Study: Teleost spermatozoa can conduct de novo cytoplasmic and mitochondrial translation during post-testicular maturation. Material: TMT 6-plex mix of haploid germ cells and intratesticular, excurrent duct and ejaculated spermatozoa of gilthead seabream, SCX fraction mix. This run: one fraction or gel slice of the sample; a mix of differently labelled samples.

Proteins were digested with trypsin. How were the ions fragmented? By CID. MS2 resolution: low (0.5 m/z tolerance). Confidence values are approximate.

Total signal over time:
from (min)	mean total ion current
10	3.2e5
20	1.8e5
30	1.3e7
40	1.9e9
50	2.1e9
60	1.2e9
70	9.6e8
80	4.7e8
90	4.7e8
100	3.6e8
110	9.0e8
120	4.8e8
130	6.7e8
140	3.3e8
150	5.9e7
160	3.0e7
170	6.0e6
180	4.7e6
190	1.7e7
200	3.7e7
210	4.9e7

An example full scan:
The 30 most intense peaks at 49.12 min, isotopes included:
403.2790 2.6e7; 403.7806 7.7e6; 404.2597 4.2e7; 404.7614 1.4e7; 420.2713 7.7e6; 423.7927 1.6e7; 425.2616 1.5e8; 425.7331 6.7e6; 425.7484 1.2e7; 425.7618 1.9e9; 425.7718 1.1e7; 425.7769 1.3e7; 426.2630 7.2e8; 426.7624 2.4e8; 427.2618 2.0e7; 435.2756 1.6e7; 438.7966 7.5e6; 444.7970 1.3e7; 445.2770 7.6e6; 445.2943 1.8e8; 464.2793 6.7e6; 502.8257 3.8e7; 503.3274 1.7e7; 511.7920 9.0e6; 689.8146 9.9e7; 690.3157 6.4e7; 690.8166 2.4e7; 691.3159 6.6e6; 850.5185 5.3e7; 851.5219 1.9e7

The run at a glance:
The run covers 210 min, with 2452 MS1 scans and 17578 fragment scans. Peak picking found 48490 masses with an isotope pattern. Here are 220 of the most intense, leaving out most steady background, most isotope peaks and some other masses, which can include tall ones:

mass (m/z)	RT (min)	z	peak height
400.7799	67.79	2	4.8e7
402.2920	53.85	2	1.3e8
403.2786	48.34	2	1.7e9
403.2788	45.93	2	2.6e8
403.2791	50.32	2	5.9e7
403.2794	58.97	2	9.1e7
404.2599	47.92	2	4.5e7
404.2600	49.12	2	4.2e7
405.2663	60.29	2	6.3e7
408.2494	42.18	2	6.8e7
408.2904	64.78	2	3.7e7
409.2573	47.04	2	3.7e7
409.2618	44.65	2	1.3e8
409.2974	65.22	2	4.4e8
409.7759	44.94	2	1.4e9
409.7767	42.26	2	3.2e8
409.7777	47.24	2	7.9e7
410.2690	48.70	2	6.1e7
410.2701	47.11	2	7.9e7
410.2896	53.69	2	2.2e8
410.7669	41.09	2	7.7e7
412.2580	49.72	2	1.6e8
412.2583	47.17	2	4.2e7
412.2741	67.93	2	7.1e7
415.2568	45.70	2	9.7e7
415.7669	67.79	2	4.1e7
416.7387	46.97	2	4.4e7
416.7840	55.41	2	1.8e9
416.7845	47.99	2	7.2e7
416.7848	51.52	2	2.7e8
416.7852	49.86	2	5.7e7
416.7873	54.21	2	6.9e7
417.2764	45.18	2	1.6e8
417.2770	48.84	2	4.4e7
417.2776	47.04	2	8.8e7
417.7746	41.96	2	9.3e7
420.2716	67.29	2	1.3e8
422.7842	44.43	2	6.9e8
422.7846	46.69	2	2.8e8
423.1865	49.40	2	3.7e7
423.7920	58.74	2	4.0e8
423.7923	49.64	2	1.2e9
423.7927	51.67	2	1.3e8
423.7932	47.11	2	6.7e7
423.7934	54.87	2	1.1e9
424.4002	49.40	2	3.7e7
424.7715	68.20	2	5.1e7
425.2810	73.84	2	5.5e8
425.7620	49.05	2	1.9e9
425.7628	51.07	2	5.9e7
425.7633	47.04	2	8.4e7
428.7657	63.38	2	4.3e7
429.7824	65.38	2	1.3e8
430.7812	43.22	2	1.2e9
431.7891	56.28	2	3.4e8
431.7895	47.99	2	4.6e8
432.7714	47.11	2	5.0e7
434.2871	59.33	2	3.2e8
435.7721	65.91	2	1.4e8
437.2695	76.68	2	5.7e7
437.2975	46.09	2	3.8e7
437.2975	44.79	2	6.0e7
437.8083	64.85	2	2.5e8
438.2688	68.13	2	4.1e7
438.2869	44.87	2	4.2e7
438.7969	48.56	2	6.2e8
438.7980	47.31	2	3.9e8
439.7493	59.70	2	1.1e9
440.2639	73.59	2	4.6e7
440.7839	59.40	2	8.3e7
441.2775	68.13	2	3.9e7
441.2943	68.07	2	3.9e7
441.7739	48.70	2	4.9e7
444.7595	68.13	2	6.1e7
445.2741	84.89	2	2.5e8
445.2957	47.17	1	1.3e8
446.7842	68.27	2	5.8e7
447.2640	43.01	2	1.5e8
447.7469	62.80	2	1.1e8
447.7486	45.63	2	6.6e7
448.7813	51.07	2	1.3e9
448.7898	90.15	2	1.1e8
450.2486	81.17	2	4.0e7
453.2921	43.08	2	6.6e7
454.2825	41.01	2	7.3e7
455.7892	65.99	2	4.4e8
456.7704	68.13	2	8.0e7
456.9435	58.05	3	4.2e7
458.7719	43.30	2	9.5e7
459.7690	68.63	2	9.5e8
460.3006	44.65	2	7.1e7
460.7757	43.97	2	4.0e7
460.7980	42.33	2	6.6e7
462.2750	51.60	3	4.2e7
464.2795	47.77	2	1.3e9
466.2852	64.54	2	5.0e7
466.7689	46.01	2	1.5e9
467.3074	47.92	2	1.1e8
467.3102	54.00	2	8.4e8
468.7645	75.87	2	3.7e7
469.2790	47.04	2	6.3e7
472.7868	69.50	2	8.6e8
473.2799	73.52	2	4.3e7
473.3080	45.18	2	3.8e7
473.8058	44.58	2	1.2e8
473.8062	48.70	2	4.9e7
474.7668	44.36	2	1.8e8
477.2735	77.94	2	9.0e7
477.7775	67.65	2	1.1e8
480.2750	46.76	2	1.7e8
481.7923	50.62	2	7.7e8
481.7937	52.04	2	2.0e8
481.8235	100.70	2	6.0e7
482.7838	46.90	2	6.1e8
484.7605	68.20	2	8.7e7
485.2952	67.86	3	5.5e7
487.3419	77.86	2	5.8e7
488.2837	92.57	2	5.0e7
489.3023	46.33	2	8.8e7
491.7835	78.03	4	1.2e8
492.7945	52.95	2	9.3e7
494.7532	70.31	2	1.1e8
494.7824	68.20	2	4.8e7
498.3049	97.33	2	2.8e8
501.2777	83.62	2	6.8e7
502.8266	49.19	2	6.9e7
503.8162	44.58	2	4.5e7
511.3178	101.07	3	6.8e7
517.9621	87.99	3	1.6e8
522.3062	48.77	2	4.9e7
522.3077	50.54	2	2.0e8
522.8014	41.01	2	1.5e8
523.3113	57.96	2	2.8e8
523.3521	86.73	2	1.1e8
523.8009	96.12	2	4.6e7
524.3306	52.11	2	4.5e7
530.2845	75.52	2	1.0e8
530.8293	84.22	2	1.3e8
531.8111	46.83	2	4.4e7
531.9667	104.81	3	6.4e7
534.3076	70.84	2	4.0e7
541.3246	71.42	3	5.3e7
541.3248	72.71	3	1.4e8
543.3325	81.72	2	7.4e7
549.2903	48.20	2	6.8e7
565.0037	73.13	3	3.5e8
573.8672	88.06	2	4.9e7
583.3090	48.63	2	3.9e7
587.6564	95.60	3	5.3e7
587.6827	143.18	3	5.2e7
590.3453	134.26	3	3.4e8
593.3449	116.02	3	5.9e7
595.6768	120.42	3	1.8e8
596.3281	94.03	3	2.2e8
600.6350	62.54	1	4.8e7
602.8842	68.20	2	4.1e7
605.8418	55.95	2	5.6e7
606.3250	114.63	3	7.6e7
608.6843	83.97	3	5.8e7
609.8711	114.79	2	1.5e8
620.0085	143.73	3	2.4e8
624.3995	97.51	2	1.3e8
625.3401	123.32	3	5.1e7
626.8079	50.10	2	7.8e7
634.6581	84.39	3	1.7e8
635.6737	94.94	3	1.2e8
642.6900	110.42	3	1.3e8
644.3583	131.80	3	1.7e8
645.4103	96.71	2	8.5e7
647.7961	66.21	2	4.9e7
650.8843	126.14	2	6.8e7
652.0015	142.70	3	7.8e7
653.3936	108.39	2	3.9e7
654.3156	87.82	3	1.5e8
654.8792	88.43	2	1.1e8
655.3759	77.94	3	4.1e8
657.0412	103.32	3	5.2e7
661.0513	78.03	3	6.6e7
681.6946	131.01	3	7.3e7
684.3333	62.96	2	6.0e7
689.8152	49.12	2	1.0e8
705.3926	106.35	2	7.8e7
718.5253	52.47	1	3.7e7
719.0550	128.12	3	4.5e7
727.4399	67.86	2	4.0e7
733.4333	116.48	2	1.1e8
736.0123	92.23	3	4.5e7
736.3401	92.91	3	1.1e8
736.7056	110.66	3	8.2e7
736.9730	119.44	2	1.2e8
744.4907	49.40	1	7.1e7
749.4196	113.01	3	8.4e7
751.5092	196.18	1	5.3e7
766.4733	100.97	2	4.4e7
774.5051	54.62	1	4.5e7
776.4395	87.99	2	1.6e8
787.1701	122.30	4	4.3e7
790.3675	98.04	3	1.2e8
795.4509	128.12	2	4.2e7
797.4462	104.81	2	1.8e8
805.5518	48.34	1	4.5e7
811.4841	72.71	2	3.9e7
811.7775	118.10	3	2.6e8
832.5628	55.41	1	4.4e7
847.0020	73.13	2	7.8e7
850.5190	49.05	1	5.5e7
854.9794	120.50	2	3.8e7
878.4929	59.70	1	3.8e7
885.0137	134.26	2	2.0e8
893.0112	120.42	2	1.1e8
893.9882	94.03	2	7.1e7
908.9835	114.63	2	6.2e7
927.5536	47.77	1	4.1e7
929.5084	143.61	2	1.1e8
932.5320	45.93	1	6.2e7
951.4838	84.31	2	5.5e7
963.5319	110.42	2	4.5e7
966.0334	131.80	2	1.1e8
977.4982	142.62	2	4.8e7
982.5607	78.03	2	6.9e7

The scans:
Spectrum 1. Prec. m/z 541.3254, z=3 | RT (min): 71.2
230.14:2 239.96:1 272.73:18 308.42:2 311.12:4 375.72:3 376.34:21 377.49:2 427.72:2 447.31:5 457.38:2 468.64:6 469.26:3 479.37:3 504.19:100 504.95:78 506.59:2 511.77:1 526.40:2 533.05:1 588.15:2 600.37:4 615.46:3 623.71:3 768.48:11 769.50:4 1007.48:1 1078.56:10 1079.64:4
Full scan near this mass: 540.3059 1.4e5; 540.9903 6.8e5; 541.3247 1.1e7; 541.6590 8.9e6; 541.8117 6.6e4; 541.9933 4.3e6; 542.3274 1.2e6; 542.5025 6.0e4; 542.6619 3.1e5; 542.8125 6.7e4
Labelled peaks: 376.34 is y1 +K(tmt), 447.31 is y2 +A, 272.73 is y3^2 +P, 615.46 is y4 +A, 427.72 is y7^2 +PAA, 600.37 is b4, 768.48 is b6 +PA, 469.26 is b8^2 +PA, 504.19 is b9^2 +A, 1078.56 is b10 +A, 526.40 is y3-H2O, 375.72 is b6-H2O^2, 377.49 is y1 isotope, 769.50 is b6 isotope, 1079.64 is b10 isotope
Assignment: (tmt)-AEVAPAPAAAPAK(tmt) [99%]
From: Histone H1 (A0A671TIL1)

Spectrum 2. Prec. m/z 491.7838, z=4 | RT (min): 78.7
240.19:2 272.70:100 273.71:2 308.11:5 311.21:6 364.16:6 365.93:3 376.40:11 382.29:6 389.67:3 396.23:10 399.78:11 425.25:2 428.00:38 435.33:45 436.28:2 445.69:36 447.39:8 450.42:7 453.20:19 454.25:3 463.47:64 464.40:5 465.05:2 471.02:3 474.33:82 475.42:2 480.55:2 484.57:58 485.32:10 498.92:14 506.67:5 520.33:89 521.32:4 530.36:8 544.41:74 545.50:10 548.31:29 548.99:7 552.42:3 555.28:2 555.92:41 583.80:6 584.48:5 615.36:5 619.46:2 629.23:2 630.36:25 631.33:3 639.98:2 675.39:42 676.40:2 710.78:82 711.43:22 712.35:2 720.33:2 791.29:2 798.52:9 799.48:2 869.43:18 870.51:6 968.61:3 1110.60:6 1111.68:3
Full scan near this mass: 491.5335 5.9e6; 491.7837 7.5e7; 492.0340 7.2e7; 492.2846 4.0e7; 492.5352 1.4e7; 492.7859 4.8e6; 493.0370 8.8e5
Labelled peaks: 376.40 is y1 +K(tmt), 447.39 is y2 +A, 544.41 is y3 +P, 272.70 is y3^2, 615.36 is y4 +A, 428.00 is y7^2 +PAA, 463.47 is y8^2 +A, 498.92 is y9^2 +A, 548.31 is y10^2 +V, 583.80 is y11^2 +A, 630.36 is b4, 798.52 is b6 +PA, 399.78 is b6^2, 869.43 is b7 +A, 435.33 is b7^2, 968.61 is b8 +V, 484.57 is b8^2, 520.33 is b9^2 +A, 1110.60 is b10 +A, 555.92 is b10^2, 639.98 is b12^2 +PA, 675.39 is b13^2 +A, 710.78 is b14^2 +A, 545.50 is y3 isotope, 631.33 is b4 isotope, 799.48 is b6 isotope, 870.51 is b7 isotope, 1111.68 is b10 isotope
Assignment: (tmt)-AEEAPAAVAAPAAAPAK(tmt) [99%]
From: a variant or close relative of Histone H1 (A0A671WNY4)

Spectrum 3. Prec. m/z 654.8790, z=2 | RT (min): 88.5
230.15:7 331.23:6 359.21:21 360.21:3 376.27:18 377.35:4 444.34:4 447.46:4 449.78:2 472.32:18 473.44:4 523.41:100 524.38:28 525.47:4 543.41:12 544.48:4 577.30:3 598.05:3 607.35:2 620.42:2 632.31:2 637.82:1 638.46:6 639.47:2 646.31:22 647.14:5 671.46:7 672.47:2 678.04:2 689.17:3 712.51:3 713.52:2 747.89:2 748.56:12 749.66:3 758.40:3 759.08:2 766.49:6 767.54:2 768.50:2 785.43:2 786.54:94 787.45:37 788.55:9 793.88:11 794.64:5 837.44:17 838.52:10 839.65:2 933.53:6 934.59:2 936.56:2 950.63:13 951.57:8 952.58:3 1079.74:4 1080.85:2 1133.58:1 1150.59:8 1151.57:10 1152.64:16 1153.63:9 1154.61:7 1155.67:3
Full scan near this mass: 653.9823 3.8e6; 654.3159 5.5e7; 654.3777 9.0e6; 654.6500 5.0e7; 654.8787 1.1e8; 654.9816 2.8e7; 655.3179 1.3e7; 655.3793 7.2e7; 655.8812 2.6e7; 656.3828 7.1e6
Labelled peaks: 376.27 is y1 +K(tmt), 523.41 is y2 +F, 638.46 is y3 +D, 766.49 is y4 +Q, 837.44 is y5 +A, 950.63 is y6 +I, 359.21 is b1 +(tmt)-E, 472.32 is b2 +I, 543.41 is b3 +A, 671.46 is b4 +Q, 786.54 is b5 +D, 933.53 is b6 +F, 620.42 is y3-H2O, 748.56 is y4-H2O, 768.50 is b5-H2O, 331.23 is a1, 444.34 is a2, 360.21 is b1 isotope, 377.35 is y1 isotope, 473.44 is b2 isotope, 524.38 is y2 isotope, 544.48 is b3 isotope, 639.47 is y3 isotope, 672.47 is b4 isotope, 749.66 is y4-H2O isotope, 767.54 is y4 isotope, 787.45 is b5 isotope, 838.52 is y5 isotope, 934.59 is b6 isotope, 951.57 is y6 isotope
Assignment: (tmt)-EIAQDFK(tmt) [98%]
From: Core Histone H2A/H2B/H3 domain-containing protein (A0A671TM75)

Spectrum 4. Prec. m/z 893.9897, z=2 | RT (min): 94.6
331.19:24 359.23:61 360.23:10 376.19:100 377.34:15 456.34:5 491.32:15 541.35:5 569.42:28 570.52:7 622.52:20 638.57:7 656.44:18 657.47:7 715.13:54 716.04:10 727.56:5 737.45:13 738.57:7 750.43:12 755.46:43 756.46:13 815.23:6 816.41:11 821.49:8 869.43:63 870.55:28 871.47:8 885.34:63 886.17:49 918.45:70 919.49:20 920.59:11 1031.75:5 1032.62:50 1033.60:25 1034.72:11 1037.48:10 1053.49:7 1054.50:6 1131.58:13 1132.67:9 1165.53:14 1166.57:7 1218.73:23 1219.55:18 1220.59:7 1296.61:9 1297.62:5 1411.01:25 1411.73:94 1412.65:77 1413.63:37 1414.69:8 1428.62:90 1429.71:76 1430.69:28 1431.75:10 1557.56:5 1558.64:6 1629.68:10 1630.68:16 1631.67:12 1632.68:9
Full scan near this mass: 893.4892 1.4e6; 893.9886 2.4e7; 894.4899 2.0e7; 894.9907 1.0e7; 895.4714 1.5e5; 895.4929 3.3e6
Labelled peaks: 376.19 is y1 +K(tmt), 491.32 is y2 +D, 622.52 is y3 +M, 750.43 is y4 +Q, 821.49 is y5 +A, 918.45 is y6 +P, 1032.62 is y7 +N, 1131.58 is y8 +V, 1218.73 is y9 +S, 1428.62 is y11 +PI, 715.13 is y11^2, 359.23 is b1 +(tmt)-E, 456.34 is b2 +P, 569.42 is b3 +I, 656.44 is b4 +S, 755.46 is b5 +V, 869.43 is b6 +N, 1037.48 is b8 +PA, 1165.53 is b9 +Q, 1296.61 is b10 +M, 1411.73 is b11 +D, 638.57 is b4-H2O, 737.45 is b5-H2O, 331.19 is a1, 541.35 is a3, 727.56 is a5, 885.34 is precursor-H2O^2, 360.23 is b1 isotope, 377.34 is y1 isotope, 570.52 is b3 isotope, 657.47 is b4 isotope, 738.57 is b5-H2O isotope, 756.46 is b5 isotope, 870.55 is b6 isotope, 919.49 is y6 isotope, 1033.60 is y7 isotope, 1132.67 is y8 isotope, 1166.57 is b9 isotope, 1219.55 is y9 isotope, 1297.62 is b10 isotope, 1412.65 is b11 isotope, 1429.71 is y11 isotope
Assignment: (tmt)-EPISVNPAQMDK(tmt) [99%]
From: Carbonic anhydrase (cahz, A0A671VMP8)

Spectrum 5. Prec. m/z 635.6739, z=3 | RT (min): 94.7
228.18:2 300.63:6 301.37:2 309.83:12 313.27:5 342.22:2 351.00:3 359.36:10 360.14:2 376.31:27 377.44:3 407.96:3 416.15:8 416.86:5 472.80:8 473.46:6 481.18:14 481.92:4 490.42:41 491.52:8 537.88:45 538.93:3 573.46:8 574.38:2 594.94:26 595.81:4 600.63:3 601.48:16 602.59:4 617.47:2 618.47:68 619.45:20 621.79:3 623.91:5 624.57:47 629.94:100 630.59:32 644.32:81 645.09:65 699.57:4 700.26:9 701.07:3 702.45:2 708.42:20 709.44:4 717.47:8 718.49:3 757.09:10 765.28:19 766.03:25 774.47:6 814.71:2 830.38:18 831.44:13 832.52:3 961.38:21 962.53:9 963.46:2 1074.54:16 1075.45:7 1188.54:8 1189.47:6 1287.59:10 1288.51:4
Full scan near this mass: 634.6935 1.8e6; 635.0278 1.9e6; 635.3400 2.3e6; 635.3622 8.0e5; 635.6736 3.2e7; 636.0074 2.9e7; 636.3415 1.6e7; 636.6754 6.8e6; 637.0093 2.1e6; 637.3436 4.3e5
Labelled peaks: 376.31 is y1 +K(tmt), 490.42 is y2 +N, 618.47 is y3 +Q, 309.83 is y3^2, 717.47 is y4 +V, 472.80 is y6^2 +LN, 573.46 is b3 +(tmt)-EVD, 702.45 is b4 +E, 830.38 is b5 +Q, 961.38 is b6 +M, 481.18 is b6^2, 1074.54 is b7 +L, 537.88 is b7^2, 1188.54 is b8 +N, 594.94 is b8^2, 1287.59 is b9 +V, 644.32 is b9^2, 708.42 is b10^2 +Q, 601.48 is y3-NH3, 359.36 is b1 or y4^2, 416.15 is y5^2 or b5^2, 629.94 is precursor-H2O^3, 377.44 is y1 isotope, 491.52 is y2 isotope, 574.38 is b3 isotope, 619.45 is y3 isotope, 718.49 is y4 isotope, 962.53 is b6 isotope, 1075.45 is b7 isotope, 1189.47 is b8 isotope, 1288.51 is b9 isotope
Assignment: (tmt)-EVDEQMLNVQNK(tmt) [99%]
From: Tubulin beta chain (A0A671YHJ9)

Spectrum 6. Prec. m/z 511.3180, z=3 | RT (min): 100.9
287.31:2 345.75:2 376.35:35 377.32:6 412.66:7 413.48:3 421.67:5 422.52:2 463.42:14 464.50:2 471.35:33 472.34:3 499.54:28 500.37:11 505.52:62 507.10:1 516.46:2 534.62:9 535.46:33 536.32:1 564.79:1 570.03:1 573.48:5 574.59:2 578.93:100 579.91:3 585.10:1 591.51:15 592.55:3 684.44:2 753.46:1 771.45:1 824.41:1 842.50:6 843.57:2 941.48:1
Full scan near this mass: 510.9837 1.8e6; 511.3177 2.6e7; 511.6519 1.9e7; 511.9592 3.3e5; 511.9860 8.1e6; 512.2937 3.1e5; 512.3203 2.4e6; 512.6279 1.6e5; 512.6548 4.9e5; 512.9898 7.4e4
Labelled peaks: 376.35 is y1 +K(tmt), 463.42 is y2 +S, 534.62 is y3 +A, 591.51 is y4 +G, 684.44 is b4, 842.50 is b6 +SA, 471.35 is b7^2 +V, 499.54 is b8^2 +G, 535.46 is b9^2 +A, 578.93 is b10^2 +S, 573.48 is y4-H2O, 505.52 is precursor-H2O^3, 464.50 is y2 isotope, 574.59 is y4-H2O isotope, 592.55 is y4 isotope, 843.57 is b6 isotope
Assignment: (tmt)-ELIVSAVGASK(tmt) [99%]
From: H15 domain-containing protein (LOC115593594, A0A671TSE9)

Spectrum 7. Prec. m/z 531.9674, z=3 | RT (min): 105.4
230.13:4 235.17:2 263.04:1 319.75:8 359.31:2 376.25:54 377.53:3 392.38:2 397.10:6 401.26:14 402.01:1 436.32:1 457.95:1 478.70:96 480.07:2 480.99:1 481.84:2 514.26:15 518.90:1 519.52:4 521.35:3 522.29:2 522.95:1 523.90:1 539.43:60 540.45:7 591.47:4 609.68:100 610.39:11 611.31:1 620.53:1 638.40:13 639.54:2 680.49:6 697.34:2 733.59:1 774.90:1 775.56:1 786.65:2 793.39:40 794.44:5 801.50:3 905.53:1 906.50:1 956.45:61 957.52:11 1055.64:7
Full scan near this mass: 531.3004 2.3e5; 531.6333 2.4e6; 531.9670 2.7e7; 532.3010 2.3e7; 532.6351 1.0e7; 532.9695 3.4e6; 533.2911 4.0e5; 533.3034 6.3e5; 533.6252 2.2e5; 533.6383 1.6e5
Labelled peaks: 376.25 is y1 +K(tmt), 539.43 is y2 +Y, 638.40 is y3 +V, 319.75 is y3^2, 801.50 is y4 +Y, 401.26 is y4^2, 680.49 is b4, 793.39 is b5 +I, 397.10 is b5^2, 956.45 is b6 +Y, 478.70 is b6^2, 1055.64 is b7 +V, 521.35 is y2-H2O, 519.52 is b7-H2O^2, 540.45 is y2 isotope, 639.54 is y3 isotope, 794.44 is b5 isotope, 957.52 is b6 isotope
Assignment: (tmt)-ESYAIYVYK(tmt) [99%]
From: Histone H2A (A0A671TSD9)

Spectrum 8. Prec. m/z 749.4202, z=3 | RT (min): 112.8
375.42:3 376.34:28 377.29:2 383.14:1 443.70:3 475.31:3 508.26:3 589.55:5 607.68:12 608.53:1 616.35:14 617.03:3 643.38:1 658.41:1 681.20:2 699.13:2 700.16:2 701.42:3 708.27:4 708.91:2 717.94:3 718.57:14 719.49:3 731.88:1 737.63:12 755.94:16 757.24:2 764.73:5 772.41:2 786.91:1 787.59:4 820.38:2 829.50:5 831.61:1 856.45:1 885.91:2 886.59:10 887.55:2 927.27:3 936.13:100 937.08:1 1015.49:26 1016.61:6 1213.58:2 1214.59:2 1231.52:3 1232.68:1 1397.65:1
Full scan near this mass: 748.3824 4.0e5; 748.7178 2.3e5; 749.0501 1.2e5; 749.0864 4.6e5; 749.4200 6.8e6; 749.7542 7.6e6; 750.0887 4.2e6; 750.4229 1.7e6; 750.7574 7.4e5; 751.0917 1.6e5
Labelled peaks: 376.34 is y1 +K(tmt), 475.31 is y2 +V, 589.55 is y3 +N, 718.57 is y4 +E, 1231.52 is y9, 616.35 is y9^2, 681.20 is y10^2 +E, 787.59 is b5, 1015.49 is b7 +VE, 708.27 is b11^2, 829.50 is b13^2 +IE, 936.13 is b15^2 +NV, 701.42 is y4-NH3, 755.94 is b12-H2O^2, 927.27 is b15-H2O^2, 607.68 is y9-H2O^2 or y9-NH3^2, 886.59 is b6 or b14^2, 377.29 is y1 isotope, 719.49 is y4 isotope, 1016.61 is b7 isotope, 1232.68 is y9 isotope
Assignment: (tmt)-TITLEVEPSDTIENVK(tmt) [99%]
From: Ubiquitin B (ubb, A0A671YE85)

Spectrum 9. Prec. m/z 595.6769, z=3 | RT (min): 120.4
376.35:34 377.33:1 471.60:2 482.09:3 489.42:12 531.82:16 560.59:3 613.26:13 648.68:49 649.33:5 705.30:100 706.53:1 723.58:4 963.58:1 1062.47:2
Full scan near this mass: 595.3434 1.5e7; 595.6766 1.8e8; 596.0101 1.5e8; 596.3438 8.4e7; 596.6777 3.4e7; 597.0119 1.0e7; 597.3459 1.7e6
Labelled peaks: 376.35 is y1 +K(tmt), 489.42 is y2 +L, 560.59 is y3 +A, 723.58 is y4 +Y, 963.58 is b7, 482.09 is b7^2, 531.82 is b8^2 +V, 613.26 is b9^2 +Y, 648.68 is b10^2 +A, 705.30 is b11^2 +L, 377.33 is y1 isotope
Assignment: (tmt)-TVTAM(ox)DVVYALK(tmt) [99%]
From: Histone H4 (A0A671WLS7)

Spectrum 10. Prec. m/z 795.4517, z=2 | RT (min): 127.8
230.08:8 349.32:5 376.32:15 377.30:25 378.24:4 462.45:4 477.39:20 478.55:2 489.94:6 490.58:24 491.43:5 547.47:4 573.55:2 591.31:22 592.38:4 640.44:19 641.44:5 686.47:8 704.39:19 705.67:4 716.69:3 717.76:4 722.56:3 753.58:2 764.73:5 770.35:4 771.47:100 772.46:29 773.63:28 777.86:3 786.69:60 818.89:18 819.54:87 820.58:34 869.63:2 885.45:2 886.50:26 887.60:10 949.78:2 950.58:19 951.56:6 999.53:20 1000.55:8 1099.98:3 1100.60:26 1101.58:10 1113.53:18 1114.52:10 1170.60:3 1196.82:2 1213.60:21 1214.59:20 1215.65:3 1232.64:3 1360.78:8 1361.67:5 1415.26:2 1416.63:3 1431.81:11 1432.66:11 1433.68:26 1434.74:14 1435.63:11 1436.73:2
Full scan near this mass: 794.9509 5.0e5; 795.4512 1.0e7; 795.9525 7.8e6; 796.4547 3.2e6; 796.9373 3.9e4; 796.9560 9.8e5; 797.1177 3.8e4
Labelled peaks: 376.32 is y1 +K(tmt), 477.39 is y2 +T, 640.44 is y3 +Y, 771.47 is y4 +M, 886.50 is y5 +D, 999.53 is y6 +L, 1100.60 is y7 +T, 1213.60 is y8 +L, 377.30 is b1 +(tmt)-F, 591.31 is b3 +LT, 704.39 is b4 +L, 819.54 is b5 +D, 950.58 is b6 +M, 1113.53 is b7 +Y, 753.58 is y4-H2O, 686.47 is b4-H2O, 349.32 is a1, 462.45 is a2, 786.69 is precursor-H2O^2, 378.24 is b1 isotope, 478.55 is y2 isotope, 592.38 is b3 isotope, 641.44 is y3 isotope, 772.46 is y4 isotope, 820.58 is b5 isotope, 887.60 is y5 isotope, 951.56 is b6 isotope, 1000.55 is y6 isotope, 1101.58 is y7 isotope, 1114.52 is b7 isotope
Assignment: (tmt)-FLTLDMYTK(tmt) [99%]
From: creatine kinase (CKB, A0A671XBF3)

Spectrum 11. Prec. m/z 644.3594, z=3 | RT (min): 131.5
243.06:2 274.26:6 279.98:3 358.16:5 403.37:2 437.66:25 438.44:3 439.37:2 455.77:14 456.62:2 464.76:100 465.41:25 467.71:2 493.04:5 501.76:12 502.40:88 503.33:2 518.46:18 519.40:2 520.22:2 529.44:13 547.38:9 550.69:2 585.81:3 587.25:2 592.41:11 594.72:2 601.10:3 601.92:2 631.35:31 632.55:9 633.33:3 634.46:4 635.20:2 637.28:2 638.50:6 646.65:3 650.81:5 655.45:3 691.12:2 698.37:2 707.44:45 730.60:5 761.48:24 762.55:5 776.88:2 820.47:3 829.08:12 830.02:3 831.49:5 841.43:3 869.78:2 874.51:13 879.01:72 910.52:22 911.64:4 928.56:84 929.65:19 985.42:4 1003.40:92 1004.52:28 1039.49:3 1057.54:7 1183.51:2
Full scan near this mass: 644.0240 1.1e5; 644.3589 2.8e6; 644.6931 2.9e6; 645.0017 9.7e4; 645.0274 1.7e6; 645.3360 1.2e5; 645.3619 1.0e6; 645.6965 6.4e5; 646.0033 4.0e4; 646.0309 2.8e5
Labelled peaks: 274.26 is y2 +VR, 403.37 is y3 +E, 518.46 is y4 +D, 631.35 is y5 +I, 831.49 is y7 +TV, 928.56 is y8 +P, 464.76 is y8^2, 1057.54 is y9 +E, 585.81 is y10^2 +L, 547.38 is b3 +(tmt)-AVF, 761.48 is b5 +VD, 874.51 is b6 +L, 502.40 is b7^2 +E, 650.81 is b10^2 +PTV, 707.44 is b11^2 +I, 879.01 is b14^2 +DEV, 910.52 is y8-H2O, 455.77 is y8-H2O^2, 634.46 is y11-H2O^2, 592.41 is b9-H2O^2, 820.47 is b13-H2O^2, 529.44 is y9^2 or b3-H2O, 632.55 is y5 isotope, 762.55 is b5 isotope, 911.64 is y8-H2O isotope, 929.65 is y8 isotope
Assignment: (tmt)-AVFVDLEPTVIDEVR [99%]
From: Tubulin alpha chain (LOC115585219, A0A671UZ00)

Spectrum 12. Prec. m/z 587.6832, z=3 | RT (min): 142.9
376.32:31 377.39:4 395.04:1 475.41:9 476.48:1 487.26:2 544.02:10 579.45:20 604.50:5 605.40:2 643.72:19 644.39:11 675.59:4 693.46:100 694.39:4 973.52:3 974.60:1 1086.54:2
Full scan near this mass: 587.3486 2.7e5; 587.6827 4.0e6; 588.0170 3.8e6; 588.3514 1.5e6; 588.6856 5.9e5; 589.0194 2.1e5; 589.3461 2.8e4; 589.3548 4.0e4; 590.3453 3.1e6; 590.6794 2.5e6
Labelled peaks: 376.32 is y1 +K(tmt), 475.41 is y2 +V, 604.50 is y3 +E, 675.59 is y4 +A, 973.52 is b7, 487.26 is b7^2, 544.02 is b8^2 +I, 579.45 is b9^2 +A, 643.72 is b10^2 +E, 693.46 is b11^2 +V, 377.39 is y1 isotope, 476.48 is y2 isotope, 605.40 is y3 isotope, 974.60 is b7 isotope
Assignment: (tmt)-SLDLDSIIAEVK(tmt) [90%]
From: Keratin, type II cytoskeletal 1 (KRT1, P04264, Homo sapiens) (or a close relative), a common contaminant

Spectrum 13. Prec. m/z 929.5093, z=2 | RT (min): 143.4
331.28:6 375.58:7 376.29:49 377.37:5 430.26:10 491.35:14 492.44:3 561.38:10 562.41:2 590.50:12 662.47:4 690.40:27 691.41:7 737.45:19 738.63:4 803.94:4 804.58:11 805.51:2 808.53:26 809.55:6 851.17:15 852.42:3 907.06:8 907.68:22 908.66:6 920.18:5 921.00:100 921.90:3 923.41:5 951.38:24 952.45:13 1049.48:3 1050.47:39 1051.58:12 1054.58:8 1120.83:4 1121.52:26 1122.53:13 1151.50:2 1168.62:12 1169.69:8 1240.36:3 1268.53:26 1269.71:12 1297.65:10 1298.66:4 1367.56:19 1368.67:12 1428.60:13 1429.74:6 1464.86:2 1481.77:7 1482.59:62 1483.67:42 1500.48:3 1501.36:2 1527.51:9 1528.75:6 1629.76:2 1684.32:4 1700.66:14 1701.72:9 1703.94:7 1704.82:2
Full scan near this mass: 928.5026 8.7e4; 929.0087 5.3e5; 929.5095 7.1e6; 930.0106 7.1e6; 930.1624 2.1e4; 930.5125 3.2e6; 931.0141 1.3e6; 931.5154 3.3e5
Labelled peaks: 376.29 is y1 +K(tmt), 491.35 is y2 +D, 590.50 is y3 +V, 737.45 is y4 +F, 808.53 is y5 +A, 907.68 is y6 +V, 1054.58 is y7 +F, 1168.62 is y8 +N, 1297.65 is y9 +E, 1428.60 is y10 +M, 1527.51 is y11 +V, 331.28 is b1 +(tmt)-T, 430.26 is b2 +V, 561.38 is b3 +M, 690.40 is b4 +E, 804.58 is b5 +N, 951.38 is b6 +F, 1050.47 is b7 +V, 1121.52 is b8 +A, 1268.53 is b9 +F, 1367.56 is b10 +V, 1482.59 is b11 +D, 1151.50 is y8-NH3, 1464.86 is b11-H2O, 662.47 is a4, 923.41 is a6, 377.37 is y1 isotope, 492.44 is y2 isotope, 562.41 is b3 isotope, 691.41 is b4 isotope, 738.63 is y4 isotope, 805.51 is b5 isotope, 809.55 is y5 isotope, 908.66 is y6 isotope, 952.45 is b6 isotope, 1051.58 is b7 isotope, 1122.53 is b8 isotope, 1169.69 is y8 isotope, 1269.71 is b9 isotope, 1298.66 is y9 isotope, 1368.67 is b10 isotope, 1429.74 is y10 isotope, 1483.67 is b11 isotope
Assignment: (tmt)-TVMENFVAFVDK(tmt) [99%]
From: Albumin (ALB, P02769, Bos taurus), a common contaminant

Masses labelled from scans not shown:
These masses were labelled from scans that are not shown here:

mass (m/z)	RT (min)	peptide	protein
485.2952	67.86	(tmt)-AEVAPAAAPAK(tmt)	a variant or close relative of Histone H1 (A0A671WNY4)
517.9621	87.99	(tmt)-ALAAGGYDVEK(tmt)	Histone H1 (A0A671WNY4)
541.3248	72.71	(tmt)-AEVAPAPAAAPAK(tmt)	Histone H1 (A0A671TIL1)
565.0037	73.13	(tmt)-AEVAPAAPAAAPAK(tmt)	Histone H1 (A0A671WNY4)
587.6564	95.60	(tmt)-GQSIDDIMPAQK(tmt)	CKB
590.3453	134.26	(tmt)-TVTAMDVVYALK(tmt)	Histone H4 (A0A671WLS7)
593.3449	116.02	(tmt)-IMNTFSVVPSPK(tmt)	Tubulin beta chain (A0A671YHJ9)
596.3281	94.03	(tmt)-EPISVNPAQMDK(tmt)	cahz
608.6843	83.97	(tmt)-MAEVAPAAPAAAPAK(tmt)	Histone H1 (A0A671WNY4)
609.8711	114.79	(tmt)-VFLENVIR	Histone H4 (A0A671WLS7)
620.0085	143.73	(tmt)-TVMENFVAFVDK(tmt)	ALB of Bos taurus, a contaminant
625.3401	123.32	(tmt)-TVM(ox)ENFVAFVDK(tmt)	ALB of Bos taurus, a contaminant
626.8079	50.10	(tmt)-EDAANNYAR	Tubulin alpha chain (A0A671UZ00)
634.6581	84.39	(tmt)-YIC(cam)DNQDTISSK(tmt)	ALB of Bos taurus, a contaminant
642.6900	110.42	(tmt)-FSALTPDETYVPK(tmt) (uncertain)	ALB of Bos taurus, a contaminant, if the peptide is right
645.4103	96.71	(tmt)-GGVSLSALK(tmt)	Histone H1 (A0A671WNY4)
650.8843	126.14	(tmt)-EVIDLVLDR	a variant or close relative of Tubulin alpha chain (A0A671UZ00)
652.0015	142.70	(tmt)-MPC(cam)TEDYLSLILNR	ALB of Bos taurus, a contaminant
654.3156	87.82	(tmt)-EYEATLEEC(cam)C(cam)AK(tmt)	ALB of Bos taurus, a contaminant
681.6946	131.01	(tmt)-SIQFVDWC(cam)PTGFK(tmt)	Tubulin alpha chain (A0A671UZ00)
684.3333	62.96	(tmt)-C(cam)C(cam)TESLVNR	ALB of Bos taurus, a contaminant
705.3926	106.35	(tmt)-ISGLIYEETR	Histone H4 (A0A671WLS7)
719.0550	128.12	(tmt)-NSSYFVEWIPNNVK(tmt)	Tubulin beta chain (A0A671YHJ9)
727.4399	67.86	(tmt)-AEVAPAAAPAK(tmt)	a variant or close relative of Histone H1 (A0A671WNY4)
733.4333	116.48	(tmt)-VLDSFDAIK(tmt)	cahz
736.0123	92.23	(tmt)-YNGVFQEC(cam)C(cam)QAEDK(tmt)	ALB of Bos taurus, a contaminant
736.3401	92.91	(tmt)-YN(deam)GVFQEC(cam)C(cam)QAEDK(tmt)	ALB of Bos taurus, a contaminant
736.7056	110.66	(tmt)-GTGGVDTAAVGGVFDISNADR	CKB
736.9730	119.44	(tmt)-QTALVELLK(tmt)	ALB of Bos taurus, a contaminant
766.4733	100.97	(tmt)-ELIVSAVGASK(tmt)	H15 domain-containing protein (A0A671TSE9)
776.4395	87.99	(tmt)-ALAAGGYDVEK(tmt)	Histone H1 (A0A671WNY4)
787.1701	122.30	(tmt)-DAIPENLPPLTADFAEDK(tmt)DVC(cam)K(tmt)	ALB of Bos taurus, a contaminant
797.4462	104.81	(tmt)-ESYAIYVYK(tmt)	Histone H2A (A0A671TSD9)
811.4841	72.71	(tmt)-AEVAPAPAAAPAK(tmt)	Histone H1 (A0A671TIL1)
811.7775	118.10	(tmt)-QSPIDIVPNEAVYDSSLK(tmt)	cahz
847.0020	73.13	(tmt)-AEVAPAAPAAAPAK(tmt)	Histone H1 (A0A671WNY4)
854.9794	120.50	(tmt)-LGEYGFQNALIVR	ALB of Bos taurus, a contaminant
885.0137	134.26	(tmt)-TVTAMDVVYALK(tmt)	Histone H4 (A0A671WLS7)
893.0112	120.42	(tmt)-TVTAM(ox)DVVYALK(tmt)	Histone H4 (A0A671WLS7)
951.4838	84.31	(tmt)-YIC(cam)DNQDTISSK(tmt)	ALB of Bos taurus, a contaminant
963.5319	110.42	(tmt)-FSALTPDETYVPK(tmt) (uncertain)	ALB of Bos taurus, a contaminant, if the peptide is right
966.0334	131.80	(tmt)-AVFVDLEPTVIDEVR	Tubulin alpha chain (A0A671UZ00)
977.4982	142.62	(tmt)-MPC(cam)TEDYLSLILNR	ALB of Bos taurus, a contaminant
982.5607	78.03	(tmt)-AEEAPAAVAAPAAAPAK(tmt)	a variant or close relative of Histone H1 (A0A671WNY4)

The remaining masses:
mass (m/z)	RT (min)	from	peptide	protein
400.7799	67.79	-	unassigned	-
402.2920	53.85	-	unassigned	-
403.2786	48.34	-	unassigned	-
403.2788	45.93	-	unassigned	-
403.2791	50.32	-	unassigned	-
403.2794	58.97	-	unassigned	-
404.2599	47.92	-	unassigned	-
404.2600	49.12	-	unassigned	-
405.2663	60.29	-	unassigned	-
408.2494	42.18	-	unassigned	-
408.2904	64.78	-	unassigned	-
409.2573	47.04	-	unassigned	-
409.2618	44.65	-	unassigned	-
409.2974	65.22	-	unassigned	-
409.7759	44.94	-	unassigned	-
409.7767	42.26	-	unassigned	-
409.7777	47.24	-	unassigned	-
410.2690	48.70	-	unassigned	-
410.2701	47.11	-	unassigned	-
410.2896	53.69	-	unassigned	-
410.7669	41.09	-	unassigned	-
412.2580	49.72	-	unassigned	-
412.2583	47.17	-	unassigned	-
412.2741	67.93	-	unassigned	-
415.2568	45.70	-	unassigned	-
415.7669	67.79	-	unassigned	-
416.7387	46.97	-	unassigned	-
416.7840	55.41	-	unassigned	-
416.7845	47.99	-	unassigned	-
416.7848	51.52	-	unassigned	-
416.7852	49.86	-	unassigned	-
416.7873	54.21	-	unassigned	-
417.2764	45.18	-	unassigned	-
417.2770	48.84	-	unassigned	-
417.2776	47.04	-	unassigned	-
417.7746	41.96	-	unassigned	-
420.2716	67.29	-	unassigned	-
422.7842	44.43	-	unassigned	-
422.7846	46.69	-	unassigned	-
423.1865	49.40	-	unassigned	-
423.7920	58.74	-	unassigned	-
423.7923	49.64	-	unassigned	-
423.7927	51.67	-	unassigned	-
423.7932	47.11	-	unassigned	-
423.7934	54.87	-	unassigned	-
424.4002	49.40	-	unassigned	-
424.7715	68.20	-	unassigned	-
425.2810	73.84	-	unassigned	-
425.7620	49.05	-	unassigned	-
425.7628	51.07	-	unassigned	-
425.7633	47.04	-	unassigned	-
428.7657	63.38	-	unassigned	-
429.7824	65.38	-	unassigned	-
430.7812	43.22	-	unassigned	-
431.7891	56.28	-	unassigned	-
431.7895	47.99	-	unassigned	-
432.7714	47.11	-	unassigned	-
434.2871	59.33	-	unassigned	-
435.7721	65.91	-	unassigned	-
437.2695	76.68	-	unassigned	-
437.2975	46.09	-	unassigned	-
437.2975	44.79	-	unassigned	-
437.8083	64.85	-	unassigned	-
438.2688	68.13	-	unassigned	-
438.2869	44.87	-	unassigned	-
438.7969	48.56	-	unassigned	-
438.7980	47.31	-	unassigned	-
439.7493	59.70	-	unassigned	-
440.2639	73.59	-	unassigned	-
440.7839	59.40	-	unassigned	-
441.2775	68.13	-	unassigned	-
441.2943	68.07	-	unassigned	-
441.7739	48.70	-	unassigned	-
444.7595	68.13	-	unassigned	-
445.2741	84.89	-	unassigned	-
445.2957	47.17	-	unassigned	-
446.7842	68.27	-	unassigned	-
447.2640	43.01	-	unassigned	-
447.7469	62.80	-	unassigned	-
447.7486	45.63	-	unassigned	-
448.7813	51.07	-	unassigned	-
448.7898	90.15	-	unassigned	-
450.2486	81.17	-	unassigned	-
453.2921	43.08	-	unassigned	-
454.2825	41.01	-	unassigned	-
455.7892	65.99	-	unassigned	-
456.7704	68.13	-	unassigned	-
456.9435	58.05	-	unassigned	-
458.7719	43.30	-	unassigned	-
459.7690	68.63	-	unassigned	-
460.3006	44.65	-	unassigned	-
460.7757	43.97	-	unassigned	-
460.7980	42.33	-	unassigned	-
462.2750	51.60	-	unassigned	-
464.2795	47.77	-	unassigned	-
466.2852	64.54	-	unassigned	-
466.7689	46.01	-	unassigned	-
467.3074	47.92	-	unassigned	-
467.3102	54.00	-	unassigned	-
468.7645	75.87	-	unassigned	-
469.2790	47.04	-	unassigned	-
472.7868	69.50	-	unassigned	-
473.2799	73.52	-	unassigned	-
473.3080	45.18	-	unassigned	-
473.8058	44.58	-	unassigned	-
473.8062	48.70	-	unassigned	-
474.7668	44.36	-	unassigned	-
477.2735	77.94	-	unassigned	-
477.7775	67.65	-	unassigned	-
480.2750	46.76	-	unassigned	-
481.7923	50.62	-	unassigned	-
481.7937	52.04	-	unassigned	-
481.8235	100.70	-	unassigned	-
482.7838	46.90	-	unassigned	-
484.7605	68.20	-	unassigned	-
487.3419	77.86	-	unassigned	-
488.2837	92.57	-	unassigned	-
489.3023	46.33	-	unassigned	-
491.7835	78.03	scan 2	(tmt)-AEEAPAAVAAPAAAPAK(tmt)	a variant or close relative of Histone H1 (A0A671WNY4)
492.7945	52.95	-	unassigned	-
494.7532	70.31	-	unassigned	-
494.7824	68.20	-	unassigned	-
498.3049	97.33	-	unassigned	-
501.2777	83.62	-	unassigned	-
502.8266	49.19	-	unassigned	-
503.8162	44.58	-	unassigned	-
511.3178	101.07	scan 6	(tmt)-ELIVSAVGASK(tmt)	H15 domain-containing protein (A0A671TSE9)
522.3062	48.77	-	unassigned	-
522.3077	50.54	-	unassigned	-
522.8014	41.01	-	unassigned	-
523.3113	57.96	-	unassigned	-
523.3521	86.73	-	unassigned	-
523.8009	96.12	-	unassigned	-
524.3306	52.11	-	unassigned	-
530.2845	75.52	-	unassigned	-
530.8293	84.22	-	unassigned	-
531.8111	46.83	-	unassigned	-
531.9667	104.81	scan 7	(tmt)-ESYAIYVYK(tmt)	Histone H2A (A0A671TSD9)
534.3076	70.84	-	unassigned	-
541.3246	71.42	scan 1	(tmt)-AEVAPAPAAAPAK(tmt)	Histone H1 (A0A671TIL1)
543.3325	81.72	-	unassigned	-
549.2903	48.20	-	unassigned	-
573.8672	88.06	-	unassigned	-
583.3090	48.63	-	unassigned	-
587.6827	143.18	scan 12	(tmt)-SLDLDSIIAEVK(tmt)	KRT1 of Homo sapiens (or a close relative), a contaminant
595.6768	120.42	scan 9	(tmt)-TVTAM(ox)DVVYALK(tmt)	Histone H4 (A0A671WLS7)
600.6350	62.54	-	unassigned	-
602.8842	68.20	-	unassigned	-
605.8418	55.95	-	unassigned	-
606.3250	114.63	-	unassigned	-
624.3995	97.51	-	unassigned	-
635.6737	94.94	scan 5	(tmt)-EVDEQMLNVQNK(tmt)	Tubulin beta chain (A0A671YHJ9)
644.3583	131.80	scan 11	(tmt)-AVFVDLEPTVIDEVR	Tubulin alpha chain (A0A671UZ00)
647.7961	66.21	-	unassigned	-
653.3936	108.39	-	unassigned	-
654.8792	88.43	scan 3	(tmt)-EIAQDFK(tmt)	Core Histone H2A/H2B/H3 domain-containing protein (A0A671TM75)
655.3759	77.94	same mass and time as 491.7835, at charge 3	(tmt)-AEEAPAAVAAPAAAPAK(tmt)	a variant or close relative of Histone H1 (A0A671WNY4)
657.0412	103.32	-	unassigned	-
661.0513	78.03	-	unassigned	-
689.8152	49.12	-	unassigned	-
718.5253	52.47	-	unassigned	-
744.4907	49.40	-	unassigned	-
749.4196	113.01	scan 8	(tmt)-TITLEVEPSDTIENVK(tmt)	ubb
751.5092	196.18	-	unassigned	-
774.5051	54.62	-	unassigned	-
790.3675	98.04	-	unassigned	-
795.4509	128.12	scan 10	(tmt)-FLTLDMYTK(tmt)	CKB
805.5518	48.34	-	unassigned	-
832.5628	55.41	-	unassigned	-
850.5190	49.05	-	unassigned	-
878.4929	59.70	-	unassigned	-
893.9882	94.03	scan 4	(tmt)-EPISVNPAQMDK(tmt)	cahz
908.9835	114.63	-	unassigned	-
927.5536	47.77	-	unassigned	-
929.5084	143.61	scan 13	(tmt)-TVMENFVAFVDK(tmt)	ALB of Bos taurus, a contaminant
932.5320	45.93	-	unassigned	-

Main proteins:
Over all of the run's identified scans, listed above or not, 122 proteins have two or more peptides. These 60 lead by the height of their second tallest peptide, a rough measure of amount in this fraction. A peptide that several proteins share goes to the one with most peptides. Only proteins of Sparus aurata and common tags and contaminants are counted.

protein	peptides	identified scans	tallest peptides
Histone H1 (A0A671WNY4)	7	224	4.1e8 3.5e8 1.6e8
Albumin (ALB, P02769, Bos taurus), a common contaminant	26	1010	2.4e8 2.2e8 1.8e8
Carbonic anhydrase (cahz, A0A671VMP8)	11	287	2.6e8 2.2e8 1.1e8
Histone H2A (A0A671TSD9)	6	330	4.9e8 1.8e8 1.4e7
Tubulin alpha chain (LOC115585219, A0A671UZ00)	15	318	1.8e8 1.7e8 1.5e8
Histone H4 (A0A671WLS7)	4	513	3.4e8 1.5e8 7.8e7
Tubulin beta chain (A0A671YHJ9)	13	370	2.7e8 1.2e8 5.9e7
creatine kinase (CKB, A0A671XBF3)	10	219	8.2e7 5.3e7 4.2e7
Histone H2A (H2AZ1, A0A671UMX5)	2	21	1.2e8 3.4e7
Keratin, type II cytoskeletal 1 (KRT1, P04264, Homo sapiens), a common contaminant	7	51	5.2e7 2.6e7 1.5e7
Transitional endoplasmic reticulum ATPase (VCP, A0A671VWG5)	18	130	3.1e7 1.7e7 1.4e7
Keratin, type I cytoskeletal 10 (KRT10, P13645, Homo sapiens), a common contaminant	10	77	2.8e7 1.7e7 1.3e7
Histone H1 (A0A671VCQ7)	3	19	2.0e7 1.3e7 0
Core Histone H2A/H2B/H3 domain-containing protein (A0A671TM75)	2	14	1.1e8 1.3e7
ATP synthase subunit alpha (ATP5F1A, A0A671TPX6)	9	43	1.6e7 1.1e7 9.7e6
Heat shock protein 90, alpha (cytosolic), class B member 1 (HSP90AB1, A0A671UEE4)	7	41	2.9e7 9.5e6 8.8e6
Histone H1 (A0A671TIL1)	4	36	1.4e8 8.6e6 1.8e6
Cilia and flagella associated protein 20 (CFAP20, A0A671W4C3)	2	9	1.2e7 8.6e6
Heat shock protein 8 (HSPA8, A0A671U983)	9	37	3.5e7 8.0e6 5.1e6
Proteasome subunit alpha type (PSMA5, A0A2R2YUM3)	3	7	7.9e6 7.9e6 0
Mitochondria-eating protein (SPATA18, A0A671YB77)	4	22	1.5e7 7.8e6 4.0e5
Dynein axonemal heavy chain 8 (DNAH8, A0A671YVZ2)	12	47	1.1e7 7.6e6 7.6e6
Keratin, type II cytoskeletal 2 epidermal (KRT2, P35908, Homo sapiens), a common contaminant	6	39	2.5e7 6.6e6 5.0e6
Actin gamma 1 (actb2, A0A671WC55)	5	26	1.5e7 6.6e6 2.0e6
Glyceraldehyde-3-phosphate dehydrogenase (GAPDHS, A0A671WFH9)	5	31	1.3e7 6.4e6 6.1e6
ATP synthase subunit beta (ATP5F1B, A0A671YXY2)	6	29	1.3e7 6.2e6 6.1e6
Tumor protein D52 (tpd52, A0A671U4S1)	3	26	1.5e7 5.8e6 4.9e6
E1 ubiquitin-activating enzyme (uba1, A0A671UQN0)	6	20	1.6e7 5.6e6 2.9e6
Adenylate kinase isoenzyme 1 (AK1, A0A671VBF9)	2	34	7.6e6 5.0e6
Endoplasmic reticulum chaperone BIP (HSPA5, A0A671V0X6)	3	8	5.8e6 5.0e6 2.2e6
Tripartite motif containing 35-30 (cimap1b, A0A671YE86)	4	21	9.2e6 4.7e6 3.2e6
Axonemal dynein light intermediate polypeptide 1 (DNALI1, A0A671WG23)	2	11	6.9e6 4.3e6
Atlastin 3 (ATL3, A0A671UIP9)	5	25	9.1e6 4.2e6 3.2e6
Stomatin (stom, A0A671YV09)	3	7	6.7e6 4.0e6 4.0e6
ADP/ATP translocase (si:dkey-251i10.1, A0A671YVT8)	5	34	1.2e7 3.8e6 0
Ubiquitin B (ubb, A0A671YE85)	2	28	8.4e7 3.8e6
Dihydrolipoyl dehydrogenase (DLD, A0A671UEK6)	3	9	6.1e6 3.8e6 1.3e6
Keratin, type I cytoskeletal 9 (KRT9, P35527, Homo sapiens), a common contaminant	5	14	4.0e6 3.6e6 2.7e6
Outer dynein arm-docking complex subunit 4 (ODAD4, A0A671XMQ9)	2	4	4.5e6 3.5e6
Dynein axonemal heavy chain 7 (DNAH7, A0A671W003)	8	32	5.3e6 3.4e6 2.7e6
Malate dehydrogenase (MDH1, A0A671TE49)	4	16	8.5e6 3.4e6 0
T-complex protein 1 subunit theta (CCT8, A0A671WRU4)	3	10	8.6e6 3.4e6 2.5e6
Apolipoprotein A-I (apoa1, O42175)	3	9	4.1e6 3.4e6 3.2e6
Sodium/potassium-transporting ATPase subunit alpha (atp1a3a, A0A671TJJ6)	6	11	3.5e6 3.2e6 3.0e6
Peroxiredoxin-1 (prdx2, A0A671XQC7)	3	7	6.2e6 3.2e6 0
H15 domain-containing protein (LOC115593594, A0A671TSE9)	2	26	6.8e7 3.0e6
SAP domain containing ribonucleoprotein (sarnp, A0A671UZD7)	2	9	3.5e6 3.0e6
Isocitrate dehydrogenase [NADP] (IDH2, A0A671XGY4)	3	14	3.3e6 2.9e6 1.8e6
Albumin (ALB, P02768, Homo sapiens), a common contaminant	2	5	3.6e6 2.9e6
WD repeat-containing protein 76 (wdr76, A0A671WLA5)	3	8	4.4e6 2.8e6 9.4e5
Proteasome 20S subunit alpha 8 (PSMA8, A0A671YSC0)	2	5	4.8e6 2.8e6
Speriolin-like protein (LOC115567659, A0A671UZT0)	3	10	7.2e6 2.6e6 1.6e6
Septin (SEPTIN7, A0A671WQF6)	2	7	9.1e6 2.6e6
EF-hand domain-containing family member C2 (EFHC2, A0A671TRE6)	3	6	4.8e6 2.6e6 1.3e5
SET nuclear proto-oncogene (seta, A0A671X7Q3)	3	11	4.0e6 2.5e6 0
Radial spoke head 6 homolog A (RSPH4A, A0A671UWY2)	4	9	7.1e6 2.5e6 2.4e6
RuvB-like helicase (RUVBL2, A0A671U7G8)	2	4	3.0e6 2.5e6
Y box binding protein 1 (YBX1, A0A671THS3)	2	3	3.2e6 2.3e6
Proteasome 26S subunit, ATPase 3 (PSMC3, A0A671U207)	3	10	2.4e6 2.1e6 6.5e5
Sperm-associated antigen 6 (SPAG6, A0A671WBP1)	5	9	3.8e6 2.1e6 6.4e5